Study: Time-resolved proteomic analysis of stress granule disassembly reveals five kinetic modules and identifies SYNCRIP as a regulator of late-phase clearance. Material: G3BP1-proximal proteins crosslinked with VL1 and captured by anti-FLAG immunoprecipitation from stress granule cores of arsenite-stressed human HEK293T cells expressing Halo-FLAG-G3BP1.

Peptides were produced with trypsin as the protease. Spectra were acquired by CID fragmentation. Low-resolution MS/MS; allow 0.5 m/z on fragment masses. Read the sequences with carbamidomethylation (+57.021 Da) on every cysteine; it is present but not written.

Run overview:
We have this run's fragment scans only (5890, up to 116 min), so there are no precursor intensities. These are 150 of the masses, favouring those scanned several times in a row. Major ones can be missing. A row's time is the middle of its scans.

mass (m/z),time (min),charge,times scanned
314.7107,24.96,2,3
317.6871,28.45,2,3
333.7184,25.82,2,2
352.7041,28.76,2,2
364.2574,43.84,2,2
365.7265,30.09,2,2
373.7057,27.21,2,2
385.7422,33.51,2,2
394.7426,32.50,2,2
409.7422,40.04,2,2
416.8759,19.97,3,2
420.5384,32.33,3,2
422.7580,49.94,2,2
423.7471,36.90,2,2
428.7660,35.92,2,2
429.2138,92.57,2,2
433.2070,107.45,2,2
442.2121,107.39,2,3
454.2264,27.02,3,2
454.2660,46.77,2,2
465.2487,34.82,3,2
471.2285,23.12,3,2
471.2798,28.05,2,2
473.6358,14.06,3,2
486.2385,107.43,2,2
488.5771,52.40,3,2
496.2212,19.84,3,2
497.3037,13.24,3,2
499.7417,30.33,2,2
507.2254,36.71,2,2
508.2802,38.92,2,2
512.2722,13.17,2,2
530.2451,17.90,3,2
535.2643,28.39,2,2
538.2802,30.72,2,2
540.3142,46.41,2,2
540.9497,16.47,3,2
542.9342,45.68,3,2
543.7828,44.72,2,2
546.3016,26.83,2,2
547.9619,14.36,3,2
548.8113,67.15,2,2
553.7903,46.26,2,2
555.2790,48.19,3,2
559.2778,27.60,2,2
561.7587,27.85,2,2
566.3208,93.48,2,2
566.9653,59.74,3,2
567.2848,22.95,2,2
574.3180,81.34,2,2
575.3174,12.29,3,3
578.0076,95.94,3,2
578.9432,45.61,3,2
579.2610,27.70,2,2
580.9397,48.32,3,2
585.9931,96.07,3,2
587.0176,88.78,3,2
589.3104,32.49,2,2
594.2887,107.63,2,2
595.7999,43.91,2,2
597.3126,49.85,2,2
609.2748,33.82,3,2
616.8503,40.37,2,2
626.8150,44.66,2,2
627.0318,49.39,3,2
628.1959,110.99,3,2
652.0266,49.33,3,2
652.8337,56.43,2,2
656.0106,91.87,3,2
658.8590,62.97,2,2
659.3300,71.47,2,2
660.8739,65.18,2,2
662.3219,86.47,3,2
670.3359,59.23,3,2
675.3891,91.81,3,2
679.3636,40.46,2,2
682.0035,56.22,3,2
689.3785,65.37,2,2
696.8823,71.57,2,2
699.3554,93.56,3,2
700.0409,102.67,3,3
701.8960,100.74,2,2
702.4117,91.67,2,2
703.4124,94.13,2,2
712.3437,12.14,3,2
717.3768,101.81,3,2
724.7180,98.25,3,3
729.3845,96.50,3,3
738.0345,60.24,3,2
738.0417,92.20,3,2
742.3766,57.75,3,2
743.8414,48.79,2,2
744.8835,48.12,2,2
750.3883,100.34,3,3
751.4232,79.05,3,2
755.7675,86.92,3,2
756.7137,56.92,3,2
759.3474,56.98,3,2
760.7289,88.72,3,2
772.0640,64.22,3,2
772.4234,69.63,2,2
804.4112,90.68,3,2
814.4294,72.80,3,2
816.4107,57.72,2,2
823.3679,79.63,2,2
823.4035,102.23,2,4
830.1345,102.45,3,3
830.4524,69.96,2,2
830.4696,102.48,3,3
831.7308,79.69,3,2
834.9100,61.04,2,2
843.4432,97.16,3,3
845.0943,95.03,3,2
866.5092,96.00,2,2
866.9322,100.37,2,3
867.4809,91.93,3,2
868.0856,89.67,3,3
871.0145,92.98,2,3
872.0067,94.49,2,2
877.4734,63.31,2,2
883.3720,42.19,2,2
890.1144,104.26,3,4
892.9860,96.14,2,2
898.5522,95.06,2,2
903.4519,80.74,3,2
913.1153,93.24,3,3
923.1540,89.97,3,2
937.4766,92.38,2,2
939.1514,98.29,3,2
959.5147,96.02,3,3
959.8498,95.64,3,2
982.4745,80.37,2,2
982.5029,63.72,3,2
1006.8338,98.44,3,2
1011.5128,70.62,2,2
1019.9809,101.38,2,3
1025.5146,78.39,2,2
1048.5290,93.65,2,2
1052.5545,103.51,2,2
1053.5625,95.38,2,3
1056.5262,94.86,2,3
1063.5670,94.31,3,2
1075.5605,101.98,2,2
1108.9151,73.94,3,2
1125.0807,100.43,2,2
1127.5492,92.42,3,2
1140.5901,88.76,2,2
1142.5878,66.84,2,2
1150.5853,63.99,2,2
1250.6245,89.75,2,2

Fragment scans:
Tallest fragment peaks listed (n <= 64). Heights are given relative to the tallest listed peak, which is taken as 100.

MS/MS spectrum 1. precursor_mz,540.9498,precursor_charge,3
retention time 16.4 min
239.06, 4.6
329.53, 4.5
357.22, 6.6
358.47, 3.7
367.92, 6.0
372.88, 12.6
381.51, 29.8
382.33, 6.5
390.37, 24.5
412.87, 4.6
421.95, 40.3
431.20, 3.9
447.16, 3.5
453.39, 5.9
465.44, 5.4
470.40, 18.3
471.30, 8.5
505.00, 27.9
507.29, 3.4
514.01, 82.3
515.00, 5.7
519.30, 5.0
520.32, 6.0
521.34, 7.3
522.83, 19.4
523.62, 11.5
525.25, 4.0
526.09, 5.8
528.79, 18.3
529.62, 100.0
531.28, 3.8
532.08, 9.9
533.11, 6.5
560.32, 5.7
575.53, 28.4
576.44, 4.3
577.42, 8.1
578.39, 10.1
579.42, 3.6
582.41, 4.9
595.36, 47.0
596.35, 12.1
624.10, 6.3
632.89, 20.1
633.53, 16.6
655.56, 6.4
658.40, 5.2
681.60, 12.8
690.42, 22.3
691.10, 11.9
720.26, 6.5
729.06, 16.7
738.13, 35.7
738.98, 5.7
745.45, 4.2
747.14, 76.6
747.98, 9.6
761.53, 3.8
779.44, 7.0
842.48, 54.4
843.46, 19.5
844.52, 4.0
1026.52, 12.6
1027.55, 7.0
Candidates, best first:
1. KIDTHPSPSHSSTVK (0.99)
Protein: THO complex subunit 2 (THOC2, Q8NI27)
Fragment matches:
  514.01 y10^2+
  747.14 y14^2+
  842.48 y8
  595.36 b5
  421.95 y8^2+
  738.13 b14^2+
  381.51 b7-H2O^2+
  505.00 y10-H2O^2+
  390.37 b7^2+
  690.42 y13^2+
  632.89 y12^2+
  843.46 y8 isotope
  729.06 b14-H2O^2+
  681.60 y13-H2O^2+
  1026.52 y10
  596.35 b5 isotope
  578.39 b5-NH3
  577.42 b5-H2O
  521.34 y5
  1027.55 y10 isotope
  779.44 b7
  357.22 b3
  465.44 y9^2+
  658.40 y6
  582.41 y11^2+
  745.45 y7
  579.42 b5-NH3 isotope

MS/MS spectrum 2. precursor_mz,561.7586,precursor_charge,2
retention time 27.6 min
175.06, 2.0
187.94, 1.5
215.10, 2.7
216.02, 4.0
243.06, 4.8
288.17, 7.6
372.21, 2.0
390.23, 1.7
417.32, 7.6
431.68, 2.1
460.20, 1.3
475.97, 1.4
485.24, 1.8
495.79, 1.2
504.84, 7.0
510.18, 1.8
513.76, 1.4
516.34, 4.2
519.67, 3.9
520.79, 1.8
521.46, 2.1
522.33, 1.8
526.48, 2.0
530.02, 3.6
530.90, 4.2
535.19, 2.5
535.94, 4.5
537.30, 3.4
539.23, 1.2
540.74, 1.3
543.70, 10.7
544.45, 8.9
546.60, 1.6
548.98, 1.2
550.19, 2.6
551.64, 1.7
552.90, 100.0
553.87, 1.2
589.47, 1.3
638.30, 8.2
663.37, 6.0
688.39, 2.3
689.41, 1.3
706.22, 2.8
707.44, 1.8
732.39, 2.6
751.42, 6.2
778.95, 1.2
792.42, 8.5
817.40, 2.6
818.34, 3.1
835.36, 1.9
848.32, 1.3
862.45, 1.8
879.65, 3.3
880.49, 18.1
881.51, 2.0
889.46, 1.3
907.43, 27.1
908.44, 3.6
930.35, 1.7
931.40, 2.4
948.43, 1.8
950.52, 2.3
Candidates, best first:
1. NTDEM(+15.99)VELR (0.99)
Protein: Heterogeneous nuclear ribonucleoprotein K (HNRNPK, P61978)
Fragment matches:
  552.90 parent-H2O^2+
  907.43 y7
  792.42 y6
  417.32 y3
  288.17 y2
  504.84 y8^2+
  663.37 y5
  516.34 y4
  216.02 b2
  908.44 y7 isotope
  818.34 b7-NH3
  706.22 b6
  817.40 b7-H2O
  931.40 b8-NH3
  688.39 b6-H2O
  175.06 y1
  689.41 b6-H2O isotope

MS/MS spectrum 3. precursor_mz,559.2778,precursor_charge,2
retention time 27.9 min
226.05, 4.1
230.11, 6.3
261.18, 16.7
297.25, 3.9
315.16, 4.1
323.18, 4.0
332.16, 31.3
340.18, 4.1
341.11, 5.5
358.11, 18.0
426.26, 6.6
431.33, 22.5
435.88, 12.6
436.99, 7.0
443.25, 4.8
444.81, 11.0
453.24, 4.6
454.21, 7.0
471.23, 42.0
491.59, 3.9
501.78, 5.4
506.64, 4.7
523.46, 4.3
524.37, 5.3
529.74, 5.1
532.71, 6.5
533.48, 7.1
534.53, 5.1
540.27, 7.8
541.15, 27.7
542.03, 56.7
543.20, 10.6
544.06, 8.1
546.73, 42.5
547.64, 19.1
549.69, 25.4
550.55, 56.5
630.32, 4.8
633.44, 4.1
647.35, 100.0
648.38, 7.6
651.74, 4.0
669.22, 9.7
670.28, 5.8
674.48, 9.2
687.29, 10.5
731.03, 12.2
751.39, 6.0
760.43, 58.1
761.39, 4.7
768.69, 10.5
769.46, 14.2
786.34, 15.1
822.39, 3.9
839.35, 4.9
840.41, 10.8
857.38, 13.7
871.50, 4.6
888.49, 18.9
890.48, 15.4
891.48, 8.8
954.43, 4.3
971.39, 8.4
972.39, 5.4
Candidates, best first:
1. DNQLSEVANK (0.99)
Protein: Nucleolar and coiled-body phosphoprotein 1 (NOLC1, Q14978)
Fragment matches:
  647.35 y6
  760.43 y7
  550.55 parent-H2O^2+
  471.23 b4
  332.16 y3
  541.15 b5-NH3
  431.33 y4
  888.49 y8
  358.11 b3
  261.18 y2
  786.34 b7
  857.38 b8
  435.88 y8-H2O^2+
  444.81 y8^2+
  840.41 b8-NH3
  687.29 b6
  669.22 b6-H2O
  971.39 b9
  540.27 b5-H2O
  648.38 y6 isotope
  454.21 b4-NH3
  230.11 b2
  341.11 b3-NH3
  501.78 y9^2+
  972.39 b9 isotope
  839.35 b8-H2O
  630.32 y6-NH3
  443.25 a4
  761.39 y7 isotope
  871.50 y8-NH3
  453.24 b4-H2O
  954.43 b9-NH3
  340.18 b3-H2O

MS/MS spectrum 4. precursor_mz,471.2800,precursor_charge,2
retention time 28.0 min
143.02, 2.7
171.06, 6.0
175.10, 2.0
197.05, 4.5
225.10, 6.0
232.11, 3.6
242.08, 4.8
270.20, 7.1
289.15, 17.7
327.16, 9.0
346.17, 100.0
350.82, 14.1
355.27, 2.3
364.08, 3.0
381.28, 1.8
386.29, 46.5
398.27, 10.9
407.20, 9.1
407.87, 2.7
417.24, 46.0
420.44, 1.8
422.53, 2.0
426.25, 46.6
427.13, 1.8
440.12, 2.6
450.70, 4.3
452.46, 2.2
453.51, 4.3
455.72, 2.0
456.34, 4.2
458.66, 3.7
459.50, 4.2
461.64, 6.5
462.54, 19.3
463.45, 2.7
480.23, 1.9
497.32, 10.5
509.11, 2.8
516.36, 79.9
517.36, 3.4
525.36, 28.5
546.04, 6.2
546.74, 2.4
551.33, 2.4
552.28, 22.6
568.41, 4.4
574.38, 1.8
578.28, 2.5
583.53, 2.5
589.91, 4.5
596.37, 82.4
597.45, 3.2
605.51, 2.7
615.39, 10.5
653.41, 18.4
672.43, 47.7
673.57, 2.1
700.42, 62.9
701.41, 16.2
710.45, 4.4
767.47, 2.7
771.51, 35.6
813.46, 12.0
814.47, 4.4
Candidates, best first:
1. AVVGVVAGGGR (0.99)
Protein: Large ribosomal subunit protein uL2 (RPL8, P62917)
Fragment matches:
  346.17 y4
  596.37 b7
  516.36 y6
  672.43 y8
  426.25 b5
  386.29 y9^2+
  417.24 y5
  771.51 y9
  525.36 b6
  462.54 parent-H2O^2+
  653.41 b8
  289.15 y3
  398.27 a5
  615.39 y7
  497.32 a6
  327.16 b4
  270.20 b3
  171.06 b2
  710.45 b9
  568.41 a7
  232.11 y2
  517.36 y6 isotope
  597.45 b7 isotope
  767.47 b10
  673.57 y8 isotope
  175.10 y1
  427.13 b5 isotope

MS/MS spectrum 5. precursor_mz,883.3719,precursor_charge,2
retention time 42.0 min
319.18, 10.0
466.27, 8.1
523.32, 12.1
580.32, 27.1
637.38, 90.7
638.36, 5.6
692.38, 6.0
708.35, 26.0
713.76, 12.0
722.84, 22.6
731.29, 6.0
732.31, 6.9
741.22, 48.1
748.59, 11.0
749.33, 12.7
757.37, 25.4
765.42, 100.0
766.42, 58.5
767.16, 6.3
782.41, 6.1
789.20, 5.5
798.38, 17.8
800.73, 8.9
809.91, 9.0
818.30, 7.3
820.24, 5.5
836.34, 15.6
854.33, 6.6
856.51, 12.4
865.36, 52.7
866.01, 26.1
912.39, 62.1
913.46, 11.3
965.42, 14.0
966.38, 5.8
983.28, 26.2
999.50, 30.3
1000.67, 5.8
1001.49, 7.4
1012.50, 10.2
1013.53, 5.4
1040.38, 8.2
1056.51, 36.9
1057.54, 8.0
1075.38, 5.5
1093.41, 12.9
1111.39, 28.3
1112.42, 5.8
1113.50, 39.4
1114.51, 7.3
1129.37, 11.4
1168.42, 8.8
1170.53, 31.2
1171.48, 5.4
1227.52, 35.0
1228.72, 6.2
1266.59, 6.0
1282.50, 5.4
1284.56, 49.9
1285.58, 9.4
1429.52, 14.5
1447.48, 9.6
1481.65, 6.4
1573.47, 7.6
Candidates, best first:
1. FSSCGGGGGSFGAGGGFGSR (0.99)
Protein: Keratin, type II cytoskeletal 1 (KRT1, P04264) (or a close relative), a common contaminant
Fragment matches:
  765.42 y9
  637.38 y7
  912.39 y10
  766.42 y9 isotope
  1284.56 y16
  1113.50 y13
  1056.51 y12
  1227.52 y15
  1170.53 y14
  999.50 y11
  1111.39 b13-H2O
  580.32 y6
  983.28 b11-H2O
  708.35 y8
  757.37 y18-H2O^2+
  722.84 y17^2+
  836.34 b10-H2O
  1429.52 b17-H2O
  749.33 b9-H2O
  523.32 y5
  713.76 y17-H2O^2+
  1129.37 b13
  913.46 y10 isotope
  319.18 y3
  1447.48 b17
  1285.58 y16 isotope
  809.91 y19^2+
  1168.42 b14-H2O
  1040.38 b12-H2O
  466.27 y4
  1057.54 y12 isotope
  1001.49 b11
  1114.51 y13 isotope
  854.33 b10
  767.16 b9
  1228.72 y15 isotope
  692.38 b8-H2O
  1266.59 y16-H2O
  1000.67 y11 isotope
  1112.42 b13-H2O isotope
  638.36 y7 isotope
  1282.50 b16-H2O
  1171.48 y14 isotope

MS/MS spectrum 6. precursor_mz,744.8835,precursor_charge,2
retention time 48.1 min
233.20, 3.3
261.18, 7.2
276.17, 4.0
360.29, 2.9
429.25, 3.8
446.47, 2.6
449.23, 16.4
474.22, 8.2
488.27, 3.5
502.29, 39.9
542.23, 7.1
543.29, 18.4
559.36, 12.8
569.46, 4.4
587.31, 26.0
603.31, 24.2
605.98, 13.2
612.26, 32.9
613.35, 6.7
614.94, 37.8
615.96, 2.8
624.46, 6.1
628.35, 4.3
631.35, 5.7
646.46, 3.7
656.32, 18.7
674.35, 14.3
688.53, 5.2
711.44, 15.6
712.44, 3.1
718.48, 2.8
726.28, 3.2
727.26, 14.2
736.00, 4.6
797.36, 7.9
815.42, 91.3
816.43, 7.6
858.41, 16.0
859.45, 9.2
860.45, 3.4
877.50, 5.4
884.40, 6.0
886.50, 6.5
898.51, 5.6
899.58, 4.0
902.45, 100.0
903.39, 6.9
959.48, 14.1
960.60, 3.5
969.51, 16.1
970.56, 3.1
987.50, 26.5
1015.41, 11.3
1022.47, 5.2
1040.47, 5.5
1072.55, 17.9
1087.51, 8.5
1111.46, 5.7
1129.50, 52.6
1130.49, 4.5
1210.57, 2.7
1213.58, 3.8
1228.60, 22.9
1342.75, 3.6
Candidates, best first:
1. IFVGGLSPDTPEEK (0.99)
Protein: Heterogeneous nuclear ribonucleoprotein D0 (HNRNPD, Q14103)
Fragment matches:
  902.45 y8
  815.42 y7
  1129.50 y11
  502.29 y4
  614.94 y12^2+
  987.50 b10
  587.31 b6
  603.31 y5
  1228.60 y12
  656.32 b7-H2O
  1072.55 y10
  969.51 b10-H2O
  674.35 b7
  959.48 a10
  605.98 y12-H2O^2+
  559.36 a6
  1015.41 y9
  474.22 b5
  797.36 y7-H2O
  816.43 y7 isotope
  261.18 b2
  903.39 y8 isotope
  886.50 b9
  884.40 y8-H2O
  1111.46 y11-H2O
  688.53 y13^2+
  736.00 parent-H2O^2+
  1130.49 y11 isotope
  569.46 b6-H2O
  276.17 y2
  1213.58 b12
  646.46 a7
  1342.75 b13
  233.20 a2
  970.56 b10-H2O isotope
  360.29 b3
  1210.57 y12-H2O

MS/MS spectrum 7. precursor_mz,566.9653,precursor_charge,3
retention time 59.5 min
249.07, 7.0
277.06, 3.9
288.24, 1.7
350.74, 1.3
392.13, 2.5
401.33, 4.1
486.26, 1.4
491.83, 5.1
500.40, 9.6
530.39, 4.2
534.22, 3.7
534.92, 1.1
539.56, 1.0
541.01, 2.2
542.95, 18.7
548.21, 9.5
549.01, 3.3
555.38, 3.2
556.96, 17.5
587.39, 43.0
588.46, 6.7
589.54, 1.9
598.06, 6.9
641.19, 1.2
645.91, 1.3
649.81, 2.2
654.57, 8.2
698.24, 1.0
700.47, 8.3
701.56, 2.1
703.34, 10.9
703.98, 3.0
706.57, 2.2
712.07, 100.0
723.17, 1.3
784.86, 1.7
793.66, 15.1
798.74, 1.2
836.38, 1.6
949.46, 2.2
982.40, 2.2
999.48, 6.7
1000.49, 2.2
Candidates, best first:
1. LYDLNHNEIGELIR (0.99)
Protein: U5 small nuclear ribonucleoprotein 200 kDa helicase (SNRNP200, O75643)
Fragment matches:
  712.07 y12^2+
  587.39 y5
  556.96 b9^2+
  793.66 y13^2+
  703.34 y12-NH3^2+ or y12-H2O^2+
  500.40 b8^2+
  548.21 b9-H2O^2+ or b9-NH3^2+
  700.47 y6
  654.57 y11^2+
  598.06 y10^2+
  588.46 y5 isotope
  999.48 b8
  530.39 y4
  401.33 y3
  277.06 b2
  392.13 b3
  649.81 b11^2+
  541.01 y9^2+
  1000.49 b8 isotope
  706.57 b12^2+
  701.56 y6 isotope
  288.24 y2

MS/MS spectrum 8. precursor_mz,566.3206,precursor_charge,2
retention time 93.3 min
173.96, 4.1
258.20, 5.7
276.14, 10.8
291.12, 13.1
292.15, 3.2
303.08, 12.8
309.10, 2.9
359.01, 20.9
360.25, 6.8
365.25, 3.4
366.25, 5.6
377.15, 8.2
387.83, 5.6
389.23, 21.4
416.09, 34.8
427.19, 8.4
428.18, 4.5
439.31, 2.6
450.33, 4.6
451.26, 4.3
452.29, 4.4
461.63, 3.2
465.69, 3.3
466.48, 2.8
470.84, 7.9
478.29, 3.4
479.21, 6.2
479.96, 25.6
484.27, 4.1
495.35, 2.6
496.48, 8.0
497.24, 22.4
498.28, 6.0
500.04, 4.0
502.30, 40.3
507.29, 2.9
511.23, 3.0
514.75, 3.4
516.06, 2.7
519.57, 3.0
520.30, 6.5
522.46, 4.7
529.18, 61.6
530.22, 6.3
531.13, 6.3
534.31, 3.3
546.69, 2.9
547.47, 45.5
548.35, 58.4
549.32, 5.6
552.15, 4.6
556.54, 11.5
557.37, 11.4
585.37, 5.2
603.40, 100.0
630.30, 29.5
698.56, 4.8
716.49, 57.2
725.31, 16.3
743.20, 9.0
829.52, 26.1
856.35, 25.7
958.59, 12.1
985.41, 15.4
Candidates, best first:
1. (+42.01)-MELITILEK (0.99)
Protein: Importin subunit beta-1 (KPNB1, Q14974)
Fragment matches:
  603.40 y5
  529.18 b4
  716.49 y6
  502.30 y4
  416.09 b3
  630.30 b5
  829.52 y7
  856.35 b7
  479.96 y8^2+
  389.23 y3
  359.01 y6^2+
  725.31 b6-H2O
  985.41 b8
  303.08 b2
  958.59 y8
  276.14 y2
  530.22 b4 isotope
  258.20 y2-H2O
  585.37 y5-H2O
  173.96 b1
  484.27 y4-H2O
  511.23 b4-H2O

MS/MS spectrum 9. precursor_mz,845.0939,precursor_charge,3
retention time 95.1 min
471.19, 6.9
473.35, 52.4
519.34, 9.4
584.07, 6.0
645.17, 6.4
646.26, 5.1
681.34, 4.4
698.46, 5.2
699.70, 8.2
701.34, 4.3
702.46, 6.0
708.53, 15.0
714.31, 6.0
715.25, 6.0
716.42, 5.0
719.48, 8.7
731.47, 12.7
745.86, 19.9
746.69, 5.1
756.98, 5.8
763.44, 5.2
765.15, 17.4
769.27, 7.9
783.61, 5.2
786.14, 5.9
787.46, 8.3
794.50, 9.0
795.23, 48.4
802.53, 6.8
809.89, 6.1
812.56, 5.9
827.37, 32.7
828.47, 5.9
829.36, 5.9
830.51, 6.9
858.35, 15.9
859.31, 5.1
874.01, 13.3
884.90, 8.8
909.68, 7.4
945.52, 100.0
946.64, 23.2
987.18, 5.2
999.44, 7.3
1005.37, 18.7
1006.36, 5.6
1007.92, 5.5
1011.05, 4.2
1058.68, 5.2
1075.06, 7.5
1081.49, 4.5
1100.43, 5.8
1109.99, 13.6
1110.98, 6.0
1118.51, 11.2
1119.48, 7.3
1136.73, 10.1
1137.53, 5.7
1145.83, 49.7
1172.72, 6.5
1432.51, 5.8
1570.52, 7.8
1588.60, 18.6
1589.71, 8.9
Candidates, best first:
1. ELAAEMAAAFLNENLPESIFGAPK (0.99)
Protein: Splicing factor 3B subunit 3 (SF3B3, Q15393)
Fragment matches:
  945.52 y9
  473.35 y9^2+
  1145.83 b22^2+
  795.23 b15^2+
  946.64 y9 isotope
  1005.37 b10
  1588.60 b15
  765.15 y14^2+
  858.35 b9
  708.53 y13^2+
  1109.99 b21^2+
  874.01 y16^2+
  1118.51 b11
  1136.73 b22-H2O^2+
  519.34 y5
  1589.71 b15 isotope
  719.48 y7
  787.46 b8
  699.70 y13-H2O^2+ or y13-NH3^2+
  769.27 b8-H2O
  1075.06 y20^2+
  909.68 y17^2+
  1119.48 b11 isotope
  1172.72 y11
  645.17 b6
  702.46 y7-NH3
  1100.43 b11-H2O
  1006.36 b10 isotope
  1007.92 b19^2+
  1058.68 y10
  859.31 b9 isotope
  1081.49 b20^2+
  681.34 b13^2+
  701.34 y7-H2O

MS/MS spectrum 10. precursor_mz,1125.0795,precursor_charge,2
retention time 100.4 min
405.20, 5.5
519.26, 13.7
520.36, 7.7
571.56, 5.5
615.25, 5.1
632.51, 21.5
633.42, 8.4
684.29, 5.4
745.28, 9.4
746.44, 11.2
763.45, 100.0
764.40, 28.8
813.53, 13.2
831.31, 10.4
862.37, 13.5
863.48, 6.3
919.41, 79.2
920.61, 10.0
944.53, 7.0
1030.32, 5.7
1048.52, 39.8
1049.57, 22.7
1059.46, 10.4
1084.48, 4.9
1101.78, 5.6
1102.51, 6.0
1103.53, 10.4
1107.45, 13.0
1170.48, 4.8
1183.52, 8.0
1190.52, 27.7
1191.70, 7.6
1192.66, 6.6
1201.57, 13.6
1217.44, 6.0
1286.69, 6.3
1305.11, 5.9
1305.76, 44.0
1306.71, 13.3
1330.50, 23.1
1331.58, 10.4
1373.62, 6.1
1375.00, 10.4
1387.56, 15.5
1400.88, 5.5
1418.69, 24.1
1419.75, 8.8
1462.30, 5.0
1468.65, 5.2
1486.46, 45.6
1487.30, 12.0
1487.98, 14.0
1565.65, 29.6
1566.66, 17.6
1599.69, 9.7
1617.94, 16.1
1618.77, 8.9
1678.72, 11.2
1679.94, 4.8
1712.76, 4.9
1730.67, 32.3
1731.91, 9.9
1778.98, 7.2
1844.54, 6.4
Candidates, best first:
1. ISDGVVLFIDAAEGVMLNTER (0.99)
Protein: 116 kDa U5 small nuclear ribonucleoprotein component (EFTUD2, Q15029)
Fragment matches:
  763.45 y6
  919.41 y8
  1486.46 b15
  1305.76 y12
  1048.52 y9
  1730.67 b17
  1565.65 y14
  764.40 y6 isotope
  1190.52 y11
  1418.69 y13
  1330.50 b13
  1049.57 y9 isotope
  632.51 y5
  1566.66 y14 isotope
  1617.94 b16
  1387.56 b14
  519.26 y4
  1201.57 b12
  862.37 y7
  1306.71 y12 isotope
  813.53 b8-H2O
  1487.30 b15 isotope
  1678.72 y15
  746.44 y6-NH3
  1331.58 b13 isotope
  1059.46 b10
  831.31 b8
  920.61 y8 isotope
  1599.69 b16-H2O
  745.28 y6-H2O
  1618.77 b16 isotope
  1419.75 y13 isotope
  633.42 y5 isotope
  1183.52 b12-H2O
  1191.70 y11 isotope
  944.53 b9
  863.48 y7 isotope
  1030.32 y9-H2O
  405.20 y3
  684.29 b7
  1468.65 b15-H2O
  615.25 y5-NH3
  1712.76 b17-H2O

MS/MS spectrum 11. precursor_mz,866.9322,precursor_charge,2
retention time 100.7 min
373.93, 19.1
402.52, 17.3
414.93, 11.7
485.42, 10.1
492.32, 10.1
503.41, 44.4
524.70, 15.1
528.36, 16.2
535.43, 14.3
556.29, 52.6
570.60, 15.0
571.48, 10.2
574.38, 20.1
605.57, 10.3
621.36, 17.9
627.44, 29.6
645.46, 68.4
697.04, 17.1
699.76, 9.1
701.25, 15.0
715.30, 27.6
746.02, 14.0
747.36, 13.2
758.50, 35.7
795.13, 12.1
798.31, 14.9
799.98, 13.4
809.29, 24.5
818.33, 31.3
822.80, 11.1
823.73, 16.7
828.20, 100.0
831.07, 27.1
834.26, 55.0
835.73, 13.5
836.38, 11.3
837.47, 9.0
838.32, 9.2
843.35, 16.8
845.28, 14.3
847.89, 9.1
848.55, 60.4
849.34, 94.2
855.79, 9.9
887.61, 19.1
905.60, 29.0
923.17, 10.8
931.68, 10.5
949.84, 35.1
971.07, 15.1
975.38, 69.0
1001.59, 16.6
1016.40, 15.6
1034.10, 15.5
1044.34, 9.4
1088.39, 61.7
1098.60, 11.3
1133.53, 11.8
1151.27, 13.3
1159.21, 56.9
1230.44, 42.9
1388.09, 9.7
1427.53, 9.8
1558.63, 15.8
Candidates, best first:
1. (-17.03)-QDDPFELFIAATNIR (0.99)
Protein: RNA cytidine acetyltransferase (NAT10, Q9H0A0)
Fragment matches:
  828.20 b7
  975.38 b8
  645.46 y6
  1088.39 b9
  503.41 y4
  1230.44 b11
  758.50 y7
  627.44 y6-H2O
  905.60 y8
  715.30 b6
  574.38 y5
  887.61 y8-H2O
  402.52 y3
  1001.59 y9-NH3
  1558.63 b14
  485.42 y4-H2O

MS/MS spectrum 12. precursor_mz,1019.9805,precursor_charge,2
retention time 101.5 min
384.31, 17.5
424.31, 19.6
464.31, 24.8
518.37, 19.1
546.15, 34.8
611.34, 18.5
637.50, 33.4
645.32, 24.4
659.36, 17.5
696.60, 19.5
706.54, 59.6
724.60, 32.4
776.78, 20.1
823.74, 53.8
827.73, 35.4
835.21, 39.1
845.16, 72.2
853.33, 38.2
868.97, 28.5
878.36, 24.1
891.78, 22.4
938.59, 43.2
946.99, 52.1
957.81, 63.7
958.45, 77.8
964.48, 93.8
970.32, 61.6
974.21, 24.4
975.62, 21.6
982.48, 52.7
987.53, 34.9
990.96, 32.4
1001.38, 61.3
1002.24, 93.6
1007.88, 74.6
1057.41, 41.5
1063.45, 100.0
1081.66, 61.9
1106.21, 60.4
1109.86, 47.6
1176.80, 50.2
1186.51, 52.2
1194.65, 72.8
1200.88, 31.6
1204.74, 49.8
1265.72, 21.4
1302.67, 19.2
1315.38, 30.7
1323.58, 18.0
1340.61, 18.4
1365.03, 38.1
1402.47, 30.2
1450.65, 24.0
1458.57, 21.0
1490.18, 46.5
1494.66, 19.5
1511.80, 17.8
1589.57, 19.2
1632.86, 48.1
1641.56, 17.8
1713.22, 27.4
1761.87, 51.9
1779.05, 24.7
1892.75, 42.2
Candidates, best first:
1. (+42.01)-MEGDAVEAIVEESETFIK (0.99)
Protein: Transcriptional repressor CTCF (CTCF, P49711)
Fragment matches:
  958.45 b9
  1194.65 y10
  845.16 b8
  1081.66 y9
  982.48 y8
  1186.51 b11
  1632.86 b15
  1892.75 b17
  1057.41 b10
  853.33 y7
  546.15 b5
  637.50 y5
  724.60 y6
  1402.47 b13
  868.97 y16^2+
  645.32 b6
  1265.72 y11
  518.37 a5

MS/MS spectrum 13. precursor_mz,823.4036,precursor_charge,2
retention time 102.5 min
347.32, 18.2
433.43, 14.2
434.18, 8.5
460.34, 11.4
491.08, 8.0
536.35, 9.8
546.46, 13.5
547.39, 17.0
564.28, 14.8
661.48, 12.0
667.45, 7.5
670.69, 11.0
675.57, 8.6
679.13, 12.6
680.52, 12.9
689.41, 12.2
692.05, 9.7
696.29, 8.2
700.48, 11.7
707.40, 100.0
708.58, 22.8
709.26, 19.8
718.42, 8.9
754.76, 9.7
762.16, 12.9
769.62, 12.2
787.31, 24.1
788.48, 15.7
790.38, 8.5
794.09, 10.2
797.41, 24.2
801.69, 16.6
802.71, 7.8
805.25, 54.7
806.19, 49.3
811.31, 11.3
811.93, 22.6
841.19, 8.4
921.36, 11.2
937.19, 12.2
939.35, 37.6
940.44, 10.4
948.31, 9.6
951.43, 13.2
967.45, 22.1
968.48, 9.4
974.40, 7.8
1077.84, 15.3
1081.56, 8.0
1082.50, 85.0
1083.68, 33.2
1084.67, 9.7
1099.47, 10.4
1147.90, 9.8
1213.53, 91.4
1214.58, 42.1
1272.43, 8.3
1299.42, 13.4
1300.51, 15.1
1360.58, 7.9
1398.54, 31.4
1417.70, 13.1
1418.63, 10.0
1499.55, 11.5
Candidates, best first:
1. DLGFMDFICSLVTK (0.99)
Protein: HEAT repeat-containing protein 1 (HEATR1, Q9H583)
Fragment matches:
  707.40 y6
  1213.53 y10
  1082.50 y9
  1214.58 y10 isotope
  939.35 b8
  1083.68 y9 isotope
  1398.54 b12
  708.58 y6 isotope
  967.45 y8
  709.26 y12^2+
  347.32 y3
  547.39 y5
  564.28 b5
  1299.42 b11
  1417.70 y12
  679.13 b6
  689.41 y6-H2O
  1499.55 b13
  460.34 y4
  921.36 b8-H2O
  940.44 b8 isotope
  1099.47 b9
  1418.63 y12 isotope
  536.35 a5
  968.48 y8 isotope
  1081.56 b9-H2O
  1360.58 y11

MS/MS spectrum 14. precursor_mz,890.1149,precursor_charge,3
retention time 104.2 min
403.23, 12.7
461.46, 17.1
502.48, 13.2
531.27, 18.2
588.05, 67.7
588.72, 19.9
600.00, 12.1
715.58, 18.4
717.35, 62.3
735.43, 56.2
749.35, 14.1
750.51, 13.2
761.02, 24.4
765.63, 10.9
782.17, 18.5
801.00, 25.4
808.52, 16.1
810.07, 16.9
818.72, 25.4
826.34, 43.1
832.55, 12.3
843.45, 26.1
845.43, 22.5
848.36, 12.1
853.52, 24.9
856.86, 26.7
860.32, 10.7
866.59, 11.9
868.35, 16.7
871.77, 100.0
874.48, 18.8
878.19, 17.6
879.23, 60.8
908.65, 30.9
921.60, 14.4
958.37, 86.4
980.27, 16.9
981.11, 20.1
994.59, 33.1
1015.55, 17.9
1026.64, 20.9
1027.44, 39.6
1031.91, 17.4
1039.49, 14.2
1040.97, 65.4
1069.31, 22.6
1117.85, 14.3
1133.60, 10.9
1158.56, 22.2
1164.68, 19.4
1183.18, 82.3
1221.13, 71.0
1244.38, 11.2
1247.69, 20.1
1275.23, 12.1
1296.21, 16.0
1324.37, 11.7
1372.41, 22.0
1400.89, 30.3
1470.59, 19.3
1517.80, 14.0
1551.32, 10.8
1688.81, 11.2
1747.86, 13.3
Candidates, best first:
1. NLPQYVSNELLEEAFSVFGQVER (0.90)
Protein: Non-POU domain-containing octamer-binding protein (NONO, Q15233)
Fragment matches:
  958.37 b17-H2O^2+
  1183.18 b21^2+
  1221.13 y21^2+
  588.05 y5
  1040.97 b18^2+
  717.35 y6-H2O
  735.43 y6
  1027.44 y18^2+ or b9-H2O
  1400.89 b12
  801.00 b14^2+
  1158.56 b10
  1247.69 b22^2+
  874.48 b15^2+
  715.58 b6
  531.27 y4
  461.46 y8^2+
  921.60 y8
  1747.86 b15
  403.23 y3
  1133.60 b20^2+
  765.63 b13^2+

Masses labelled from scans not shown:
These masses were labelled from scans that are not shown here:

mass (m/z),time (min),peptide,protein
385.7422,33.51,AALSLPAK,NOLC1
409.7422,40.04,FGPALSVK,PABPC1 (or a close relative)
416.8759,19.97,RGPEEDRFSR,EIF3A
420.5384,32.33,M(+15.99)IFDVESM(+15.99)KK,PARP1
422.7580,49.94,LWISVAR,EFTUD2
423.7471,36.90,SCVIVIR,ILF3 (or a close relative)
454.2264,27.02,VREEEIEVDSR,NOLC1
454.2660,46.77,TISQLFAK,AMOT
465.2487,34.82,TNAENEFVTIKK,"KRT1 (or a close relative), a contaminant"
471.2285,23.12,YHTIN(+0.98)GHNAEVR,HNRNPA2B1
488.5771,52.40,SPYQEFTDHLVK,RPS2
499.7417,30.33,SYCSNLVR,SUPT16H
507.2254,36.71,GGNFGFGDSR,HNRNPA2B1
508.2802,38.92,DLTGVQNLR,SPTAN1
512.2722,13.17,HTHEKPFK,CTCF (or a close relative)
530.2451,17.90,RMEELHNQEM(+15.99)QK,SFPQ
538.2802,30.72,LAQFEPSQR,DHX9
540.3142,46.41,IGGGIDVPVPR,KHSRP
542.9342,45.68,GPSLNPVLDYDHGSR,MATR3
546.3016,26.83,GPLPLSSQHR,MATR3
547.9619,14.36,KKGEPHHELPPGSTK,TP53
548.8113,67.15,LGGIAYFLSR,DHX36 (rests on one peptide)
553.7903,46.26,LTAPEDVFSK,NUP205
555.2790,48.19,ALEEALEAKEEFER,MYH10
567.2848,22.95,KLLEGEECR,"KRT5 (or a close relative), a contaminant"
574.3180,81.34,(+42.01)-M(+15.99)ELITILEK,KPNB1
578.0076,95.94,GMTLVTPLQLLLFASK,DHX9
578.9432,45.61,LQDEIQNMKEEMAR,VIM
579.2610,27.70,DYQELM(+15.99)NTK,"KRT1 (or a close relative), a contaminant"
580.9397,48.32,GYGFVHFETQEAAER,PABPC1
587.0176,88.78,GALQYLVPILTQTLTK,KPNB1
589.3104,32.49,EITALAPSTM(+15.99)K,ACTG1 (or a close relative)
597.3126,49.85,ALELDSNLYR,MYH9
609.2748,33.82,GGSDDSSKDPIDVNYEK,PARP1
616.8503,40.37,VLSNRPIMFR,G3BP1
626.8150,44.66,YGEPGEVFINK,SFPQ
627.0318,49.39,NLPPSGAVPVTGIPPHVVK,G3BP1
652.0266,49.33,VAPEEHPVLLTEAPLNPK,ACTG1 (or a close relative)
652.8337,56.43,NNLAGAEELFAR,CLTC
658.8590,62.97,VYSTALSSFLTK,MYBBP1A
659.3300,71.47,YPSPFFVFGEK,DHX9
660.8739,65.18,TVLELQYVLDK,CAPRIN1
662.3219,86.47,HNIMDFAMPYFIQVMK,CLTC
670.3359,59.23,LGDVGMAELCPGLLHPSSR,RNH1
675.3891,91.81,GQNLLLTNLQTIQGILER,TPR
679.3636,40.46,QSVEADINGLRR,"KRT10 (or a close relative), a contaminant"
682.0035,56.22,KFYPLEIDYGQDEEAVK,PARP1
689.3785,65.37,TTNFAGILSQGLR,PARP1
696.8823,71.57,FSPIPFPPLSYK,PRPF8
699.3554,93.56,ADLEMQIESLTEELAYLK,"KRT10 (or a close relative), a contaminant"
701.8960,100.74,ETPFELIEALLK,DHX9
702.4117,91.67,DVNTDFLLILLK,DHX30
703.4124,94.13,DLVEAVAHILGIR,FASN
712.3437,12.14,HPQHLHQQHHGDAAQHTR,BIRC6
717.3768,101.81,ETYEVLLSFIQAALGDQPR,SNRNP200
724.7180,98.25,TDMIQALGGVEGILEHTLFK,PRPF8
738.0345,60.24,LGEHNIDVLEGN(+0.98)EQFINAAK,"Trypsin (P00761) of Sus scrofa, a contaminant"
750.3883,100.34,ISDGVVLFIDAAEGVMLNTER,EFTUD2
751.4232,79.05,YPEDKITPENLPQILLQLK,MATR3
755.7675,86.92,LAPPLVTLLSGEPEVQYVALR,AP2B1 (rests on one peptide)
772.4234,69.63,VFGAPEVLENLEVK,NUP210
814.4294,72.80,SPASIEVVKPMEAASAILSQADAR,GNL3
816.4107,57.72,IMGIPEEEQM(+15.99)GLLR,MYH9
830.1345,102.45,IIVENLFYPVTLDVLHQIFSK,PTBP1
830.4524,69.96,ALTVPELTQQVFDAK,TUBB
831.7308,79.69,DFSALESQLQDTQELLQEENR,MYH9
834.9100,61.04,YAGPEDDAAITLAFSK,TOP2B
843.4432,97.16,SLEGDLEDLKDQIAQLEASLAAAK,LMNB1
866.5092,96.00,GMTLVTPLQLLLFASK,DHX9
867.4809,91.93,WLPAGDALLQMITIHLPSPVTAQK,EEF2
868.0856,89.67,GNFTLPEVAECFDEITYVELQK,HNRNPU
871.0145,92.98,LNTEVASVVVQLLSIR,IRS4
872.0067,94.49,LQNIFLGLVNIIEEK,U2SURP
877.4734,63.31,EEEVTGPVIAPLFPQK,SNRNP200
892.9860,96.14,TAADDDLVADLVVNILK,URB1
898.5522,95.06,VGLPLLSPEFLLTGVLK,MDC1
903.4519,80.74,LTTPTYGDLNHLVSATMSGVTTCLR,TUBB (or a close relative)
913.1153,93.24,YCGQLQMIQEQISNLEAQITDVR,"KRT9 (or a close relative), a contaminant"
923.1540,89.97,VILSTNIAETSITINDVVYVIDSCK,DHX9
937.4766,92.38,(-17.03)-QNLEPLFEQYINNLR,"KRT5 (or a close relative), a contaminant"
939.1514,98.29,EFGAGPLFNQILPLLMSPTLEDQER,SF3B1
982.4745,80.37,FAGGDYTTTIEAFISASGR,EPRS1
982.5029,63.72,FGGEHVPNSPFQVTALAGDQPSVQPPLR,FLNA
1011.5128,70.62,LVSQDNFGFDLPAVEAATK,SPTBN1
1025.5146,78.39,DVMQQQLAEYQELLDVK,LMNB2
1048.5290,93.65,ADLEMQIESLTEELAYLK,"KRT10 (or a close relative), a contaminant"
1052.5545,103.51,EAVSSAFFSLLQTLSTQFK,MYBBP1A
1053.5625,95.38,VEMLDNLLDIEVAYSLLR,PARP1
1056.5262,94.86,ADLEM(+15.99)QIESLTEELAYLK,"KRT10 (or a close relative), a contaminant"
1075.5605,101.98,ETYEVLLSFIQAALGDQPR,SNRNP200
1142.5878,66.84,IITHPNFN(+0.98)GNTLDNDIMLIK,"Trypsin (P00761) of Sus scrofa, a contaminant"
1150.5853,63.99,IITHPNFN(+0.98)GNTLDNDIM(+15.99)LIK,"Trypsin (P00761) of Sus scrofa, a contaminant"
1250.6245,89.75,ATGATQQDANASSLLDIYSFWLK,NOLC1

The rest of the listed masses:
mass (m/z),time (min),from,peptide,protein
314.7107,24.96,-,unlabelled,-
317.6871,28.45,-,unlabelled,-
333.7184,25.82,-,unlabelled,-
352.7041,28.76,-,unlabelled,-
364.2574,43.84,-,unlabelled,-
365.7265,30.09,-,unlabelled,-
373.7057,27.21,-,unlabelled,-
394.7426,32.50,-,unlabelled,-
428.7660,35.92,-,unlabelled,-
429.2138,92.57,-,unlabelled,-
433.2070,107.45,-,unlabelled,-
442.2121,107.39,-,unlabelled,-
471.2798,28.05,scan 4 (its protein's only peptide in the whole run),AVVGVVAGGGR,RPL8 (rests on one peptide)
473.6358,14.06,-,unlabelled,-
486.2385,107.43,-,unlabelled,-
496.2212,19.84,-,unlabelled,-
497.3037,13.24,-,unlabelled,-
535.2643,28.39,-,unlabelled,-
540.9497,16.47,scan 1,KIDTHPSPSHSSTVK,THOC2
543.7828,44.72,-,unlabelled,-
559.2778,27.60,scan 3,DNQLSEVANK,NOLC1
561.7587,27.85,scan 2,NTDEM(+15.99)VELR,HNRNPK
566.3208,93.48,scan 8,(+42.01)-MELITILEK,KPNB1
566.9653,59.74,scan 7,LYDLNHNEIGELIR,SNRNP200
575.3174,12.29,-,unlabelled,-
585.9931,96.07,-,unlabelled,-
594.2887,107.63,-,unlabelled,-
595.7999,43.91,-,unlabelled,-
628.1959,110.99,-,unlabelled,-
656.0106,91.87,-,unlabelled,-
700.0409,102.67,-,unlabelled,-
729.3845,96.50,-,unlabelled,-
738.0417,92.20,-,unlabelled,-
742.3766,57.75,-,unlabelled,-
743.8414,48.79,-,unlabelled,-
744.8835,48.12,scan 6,IFVGGLSPDTPEEK,HNRNPD
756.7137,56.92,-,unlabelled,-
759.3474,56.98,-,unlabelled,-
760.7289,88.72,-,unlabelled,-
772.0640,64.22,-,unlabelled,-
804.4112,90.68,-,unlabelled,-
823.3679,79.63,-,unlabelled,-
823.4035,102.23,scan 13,DLGFMDFICSLVTK,HEATR1
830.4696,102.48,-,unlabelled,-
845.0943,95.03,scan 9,ELAAEMAAAFLNENLPESIFGAPK,SF3B3
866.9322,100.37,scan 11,(-17.03)-QDDPFELFIAATNIR,NAT10
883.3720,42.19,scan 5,FSSCGGGGGSFGAGGGFGSR,"KRT1 (or a close relative), a contaminant"
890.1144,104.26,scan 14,NLPQYVSNELLEEAFSVFGQVER,NONO
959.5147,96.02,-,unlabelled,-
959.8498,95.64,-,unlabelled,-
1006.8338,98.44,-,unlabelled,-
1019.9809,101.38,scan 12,(+42.01)-MEGDAVEAIVEESETFIK,CTCF
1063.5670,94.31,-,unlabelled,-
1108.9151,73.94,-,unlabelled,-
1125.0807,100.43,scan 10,ISDGVVLFIDAAEGVMLNTER,EFTUD2
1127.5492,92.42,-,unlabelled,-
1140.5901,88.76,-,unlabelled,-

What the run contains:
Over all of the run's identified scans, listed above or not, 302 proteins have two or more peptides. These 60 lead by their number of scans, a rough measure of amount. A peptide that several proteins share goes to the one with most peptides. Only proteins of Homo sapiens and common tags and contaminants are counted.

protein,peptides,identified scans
"Myosin-9 (MYH9, P35579)",93,137
"Poly [ADP-ribose] polymerase 1 (PARP1, P09874)",59,104
"Myosin-10 (MYH10, P35580)",73,100
"Trypsin (P00761, Sus scrofa), a common contaminant",13,99
"Clathrin heavy chain 1 (CLTC, Q00610)",63,82
"DNA-dependent protein kinase catalytic subunit (PRKDC, P78527)",73,81
"U5 small nuclear ribonucleoprotein 200 kDa helicase (SNRNP200, O75643)",65,80
"Keratin, type I cytoskeletal 10 (KRT10, P13645), a common contaminant",36,67
"Keratin, type II cytoskeletal 1 (KRT1, P04264), a common contaminant",40,66
"Pre-mRNA-processing-splicing factor 8 (PRPF8, Q6P2Q9)",58,65
"ATP-dependent RNA helicase A (DHX9, Q08211)",41,65
"Filamin-A (FLNA, P21333)",59,64
"Spectrin alpha chain, non-erythrocytic 1 (SPTAN1, Q13813)",54,62
"Matrin-3 (MATR3, P43243)",33,59
"Keratin, type I cytoskeletal 9 (KRT9, P35527), a common contaminant",28,57
"Heterogeneous nuclear ribonucleoprotein U (HNRNPU, Q00839)",29,54
"Alpha-actinin-4 (ACTN4, O43707)",39,53
"HEAT repeat-containing protein 1 (HEATR1, Q9H583)",44,52
"Spectrin beta chain, non-erythrocytic 1 (SPTBN1, Q01082)",45,51
"Vimentin (VIM, P08670)",28,49
"Ras GTPase-activating protein-binding protein 1 (G3BP1, Q13283)",20,48
"Myb-binding protein 1A (MYBBP1A, Q9BQG0)",36,44
"DNA topoisomerase 2-alpha (TOP2A, P11388)",36,41
"SWI/SNF-related matrix-associated actin-dependent regulator of chromatin subfamily A member 5 (SMARCA5, O60264)",31,38
"116 kDa U5 small nuclear ribonucleoprotein component (EFTUD2, Q15029)",29,38
"ATP-dependent RNA helicase DHX30 (DHX30, Q7L2E3)",34,37
"Splicing factor 3B subunit 1 (SF3B1, O75533)",29,36
"Nuclear pore complex protein Nup205 (NUP205, Q92621)",32,35
"Non-POU domain-containing octamer-binding protein (NONO, Q15233)",17,34
"Structural maintenance of chromosomes protein 3 (SMC3, Q9UQE7)",30,32
"Splicing factor, proline- and glutamine-rich (SFPQ, P23246)",17,32
"Ras GTPase-activating-like protein IQGAP1 (IQGAP1, P46940)",29,31
"Structural maintenance of chromosomes protein 1A (SMC1A, Q14683)",29,31
"Nucleolar RNA helicase 2 (DDX21, Q9NR30)",24,30
"Lamin-B1 (LMNB1, P20700)",22,30
"RNA cytidine acetyltransferase (NAT10, Q9H0A0)",22,29
"Nuclear mitotic apparatus protein 1 (NUMA1, Q14980)",27,28
"Probable ATP-dependent RNA helicase DDX5 (DDX5, P17844)",23,28
"FACT complex subunit SPT16 (SUPT16H, Q9Y5B9)",25,27
"Interleukin enhancer-binding factor 3 (ILF3, Q12906)",21,27
"Keratin, type II cytoskeletal 2 epidermal (KRT2, P35908), a common contaminant",19,27
"Tubulin beta chain (TUBB, P07437)",16,27
"Protein RRP5 homolog (PDCD11, Q14690)",24,25
"Exportin-1 (XPO1, O14980)",22,25
"Heterogeneous nuclear ribonucleoprotein K (HNRNPK, P61978)",17,25
"Actin, cytoplasmic 2 (ACTG1, P63261)",15,25
"Heterogeneous nuclear ribonucleoprotein M (HNRNPM, P52272)",23,24
"Fatty acid synthase (FASN, P49327)",22,24
"Thyroid hormone receptor-associated protein 3 (THRAP3, Q9Y2W1)",19,24
"Nucleolar and coiled-body phosphoprotein 1 (NOLC1, Q14978)",15,24
"Eukaryotic translation initiation factor 3 subunit A (EIF3A, Q14152)",23,23
"Scaffold attachment factor B1 (SAFB, Q15424)",22,23
"Chromodomain-helicase-DNA-binding protein 4 (CHD4, Q14839)",22,23
"RRP12-like protein (RRP12, Q5JTH9)",21,23
"Angiomotin (AMOT, Q4VCS5)",18,23
"Nucleolin (NCL, P19338)",18,23
"Keratin, type II cytoskeletal 5 (KRT5, P13647), a common contaminant",18,22
"Proliferation marker protein Ki-67 (MKI67, P46013)",20,21
"MICOS complex subunit MIC60 (IMMT, Q16891)",19,21
"Ribonuclease inhibitor (RNH1, P13489)",18,21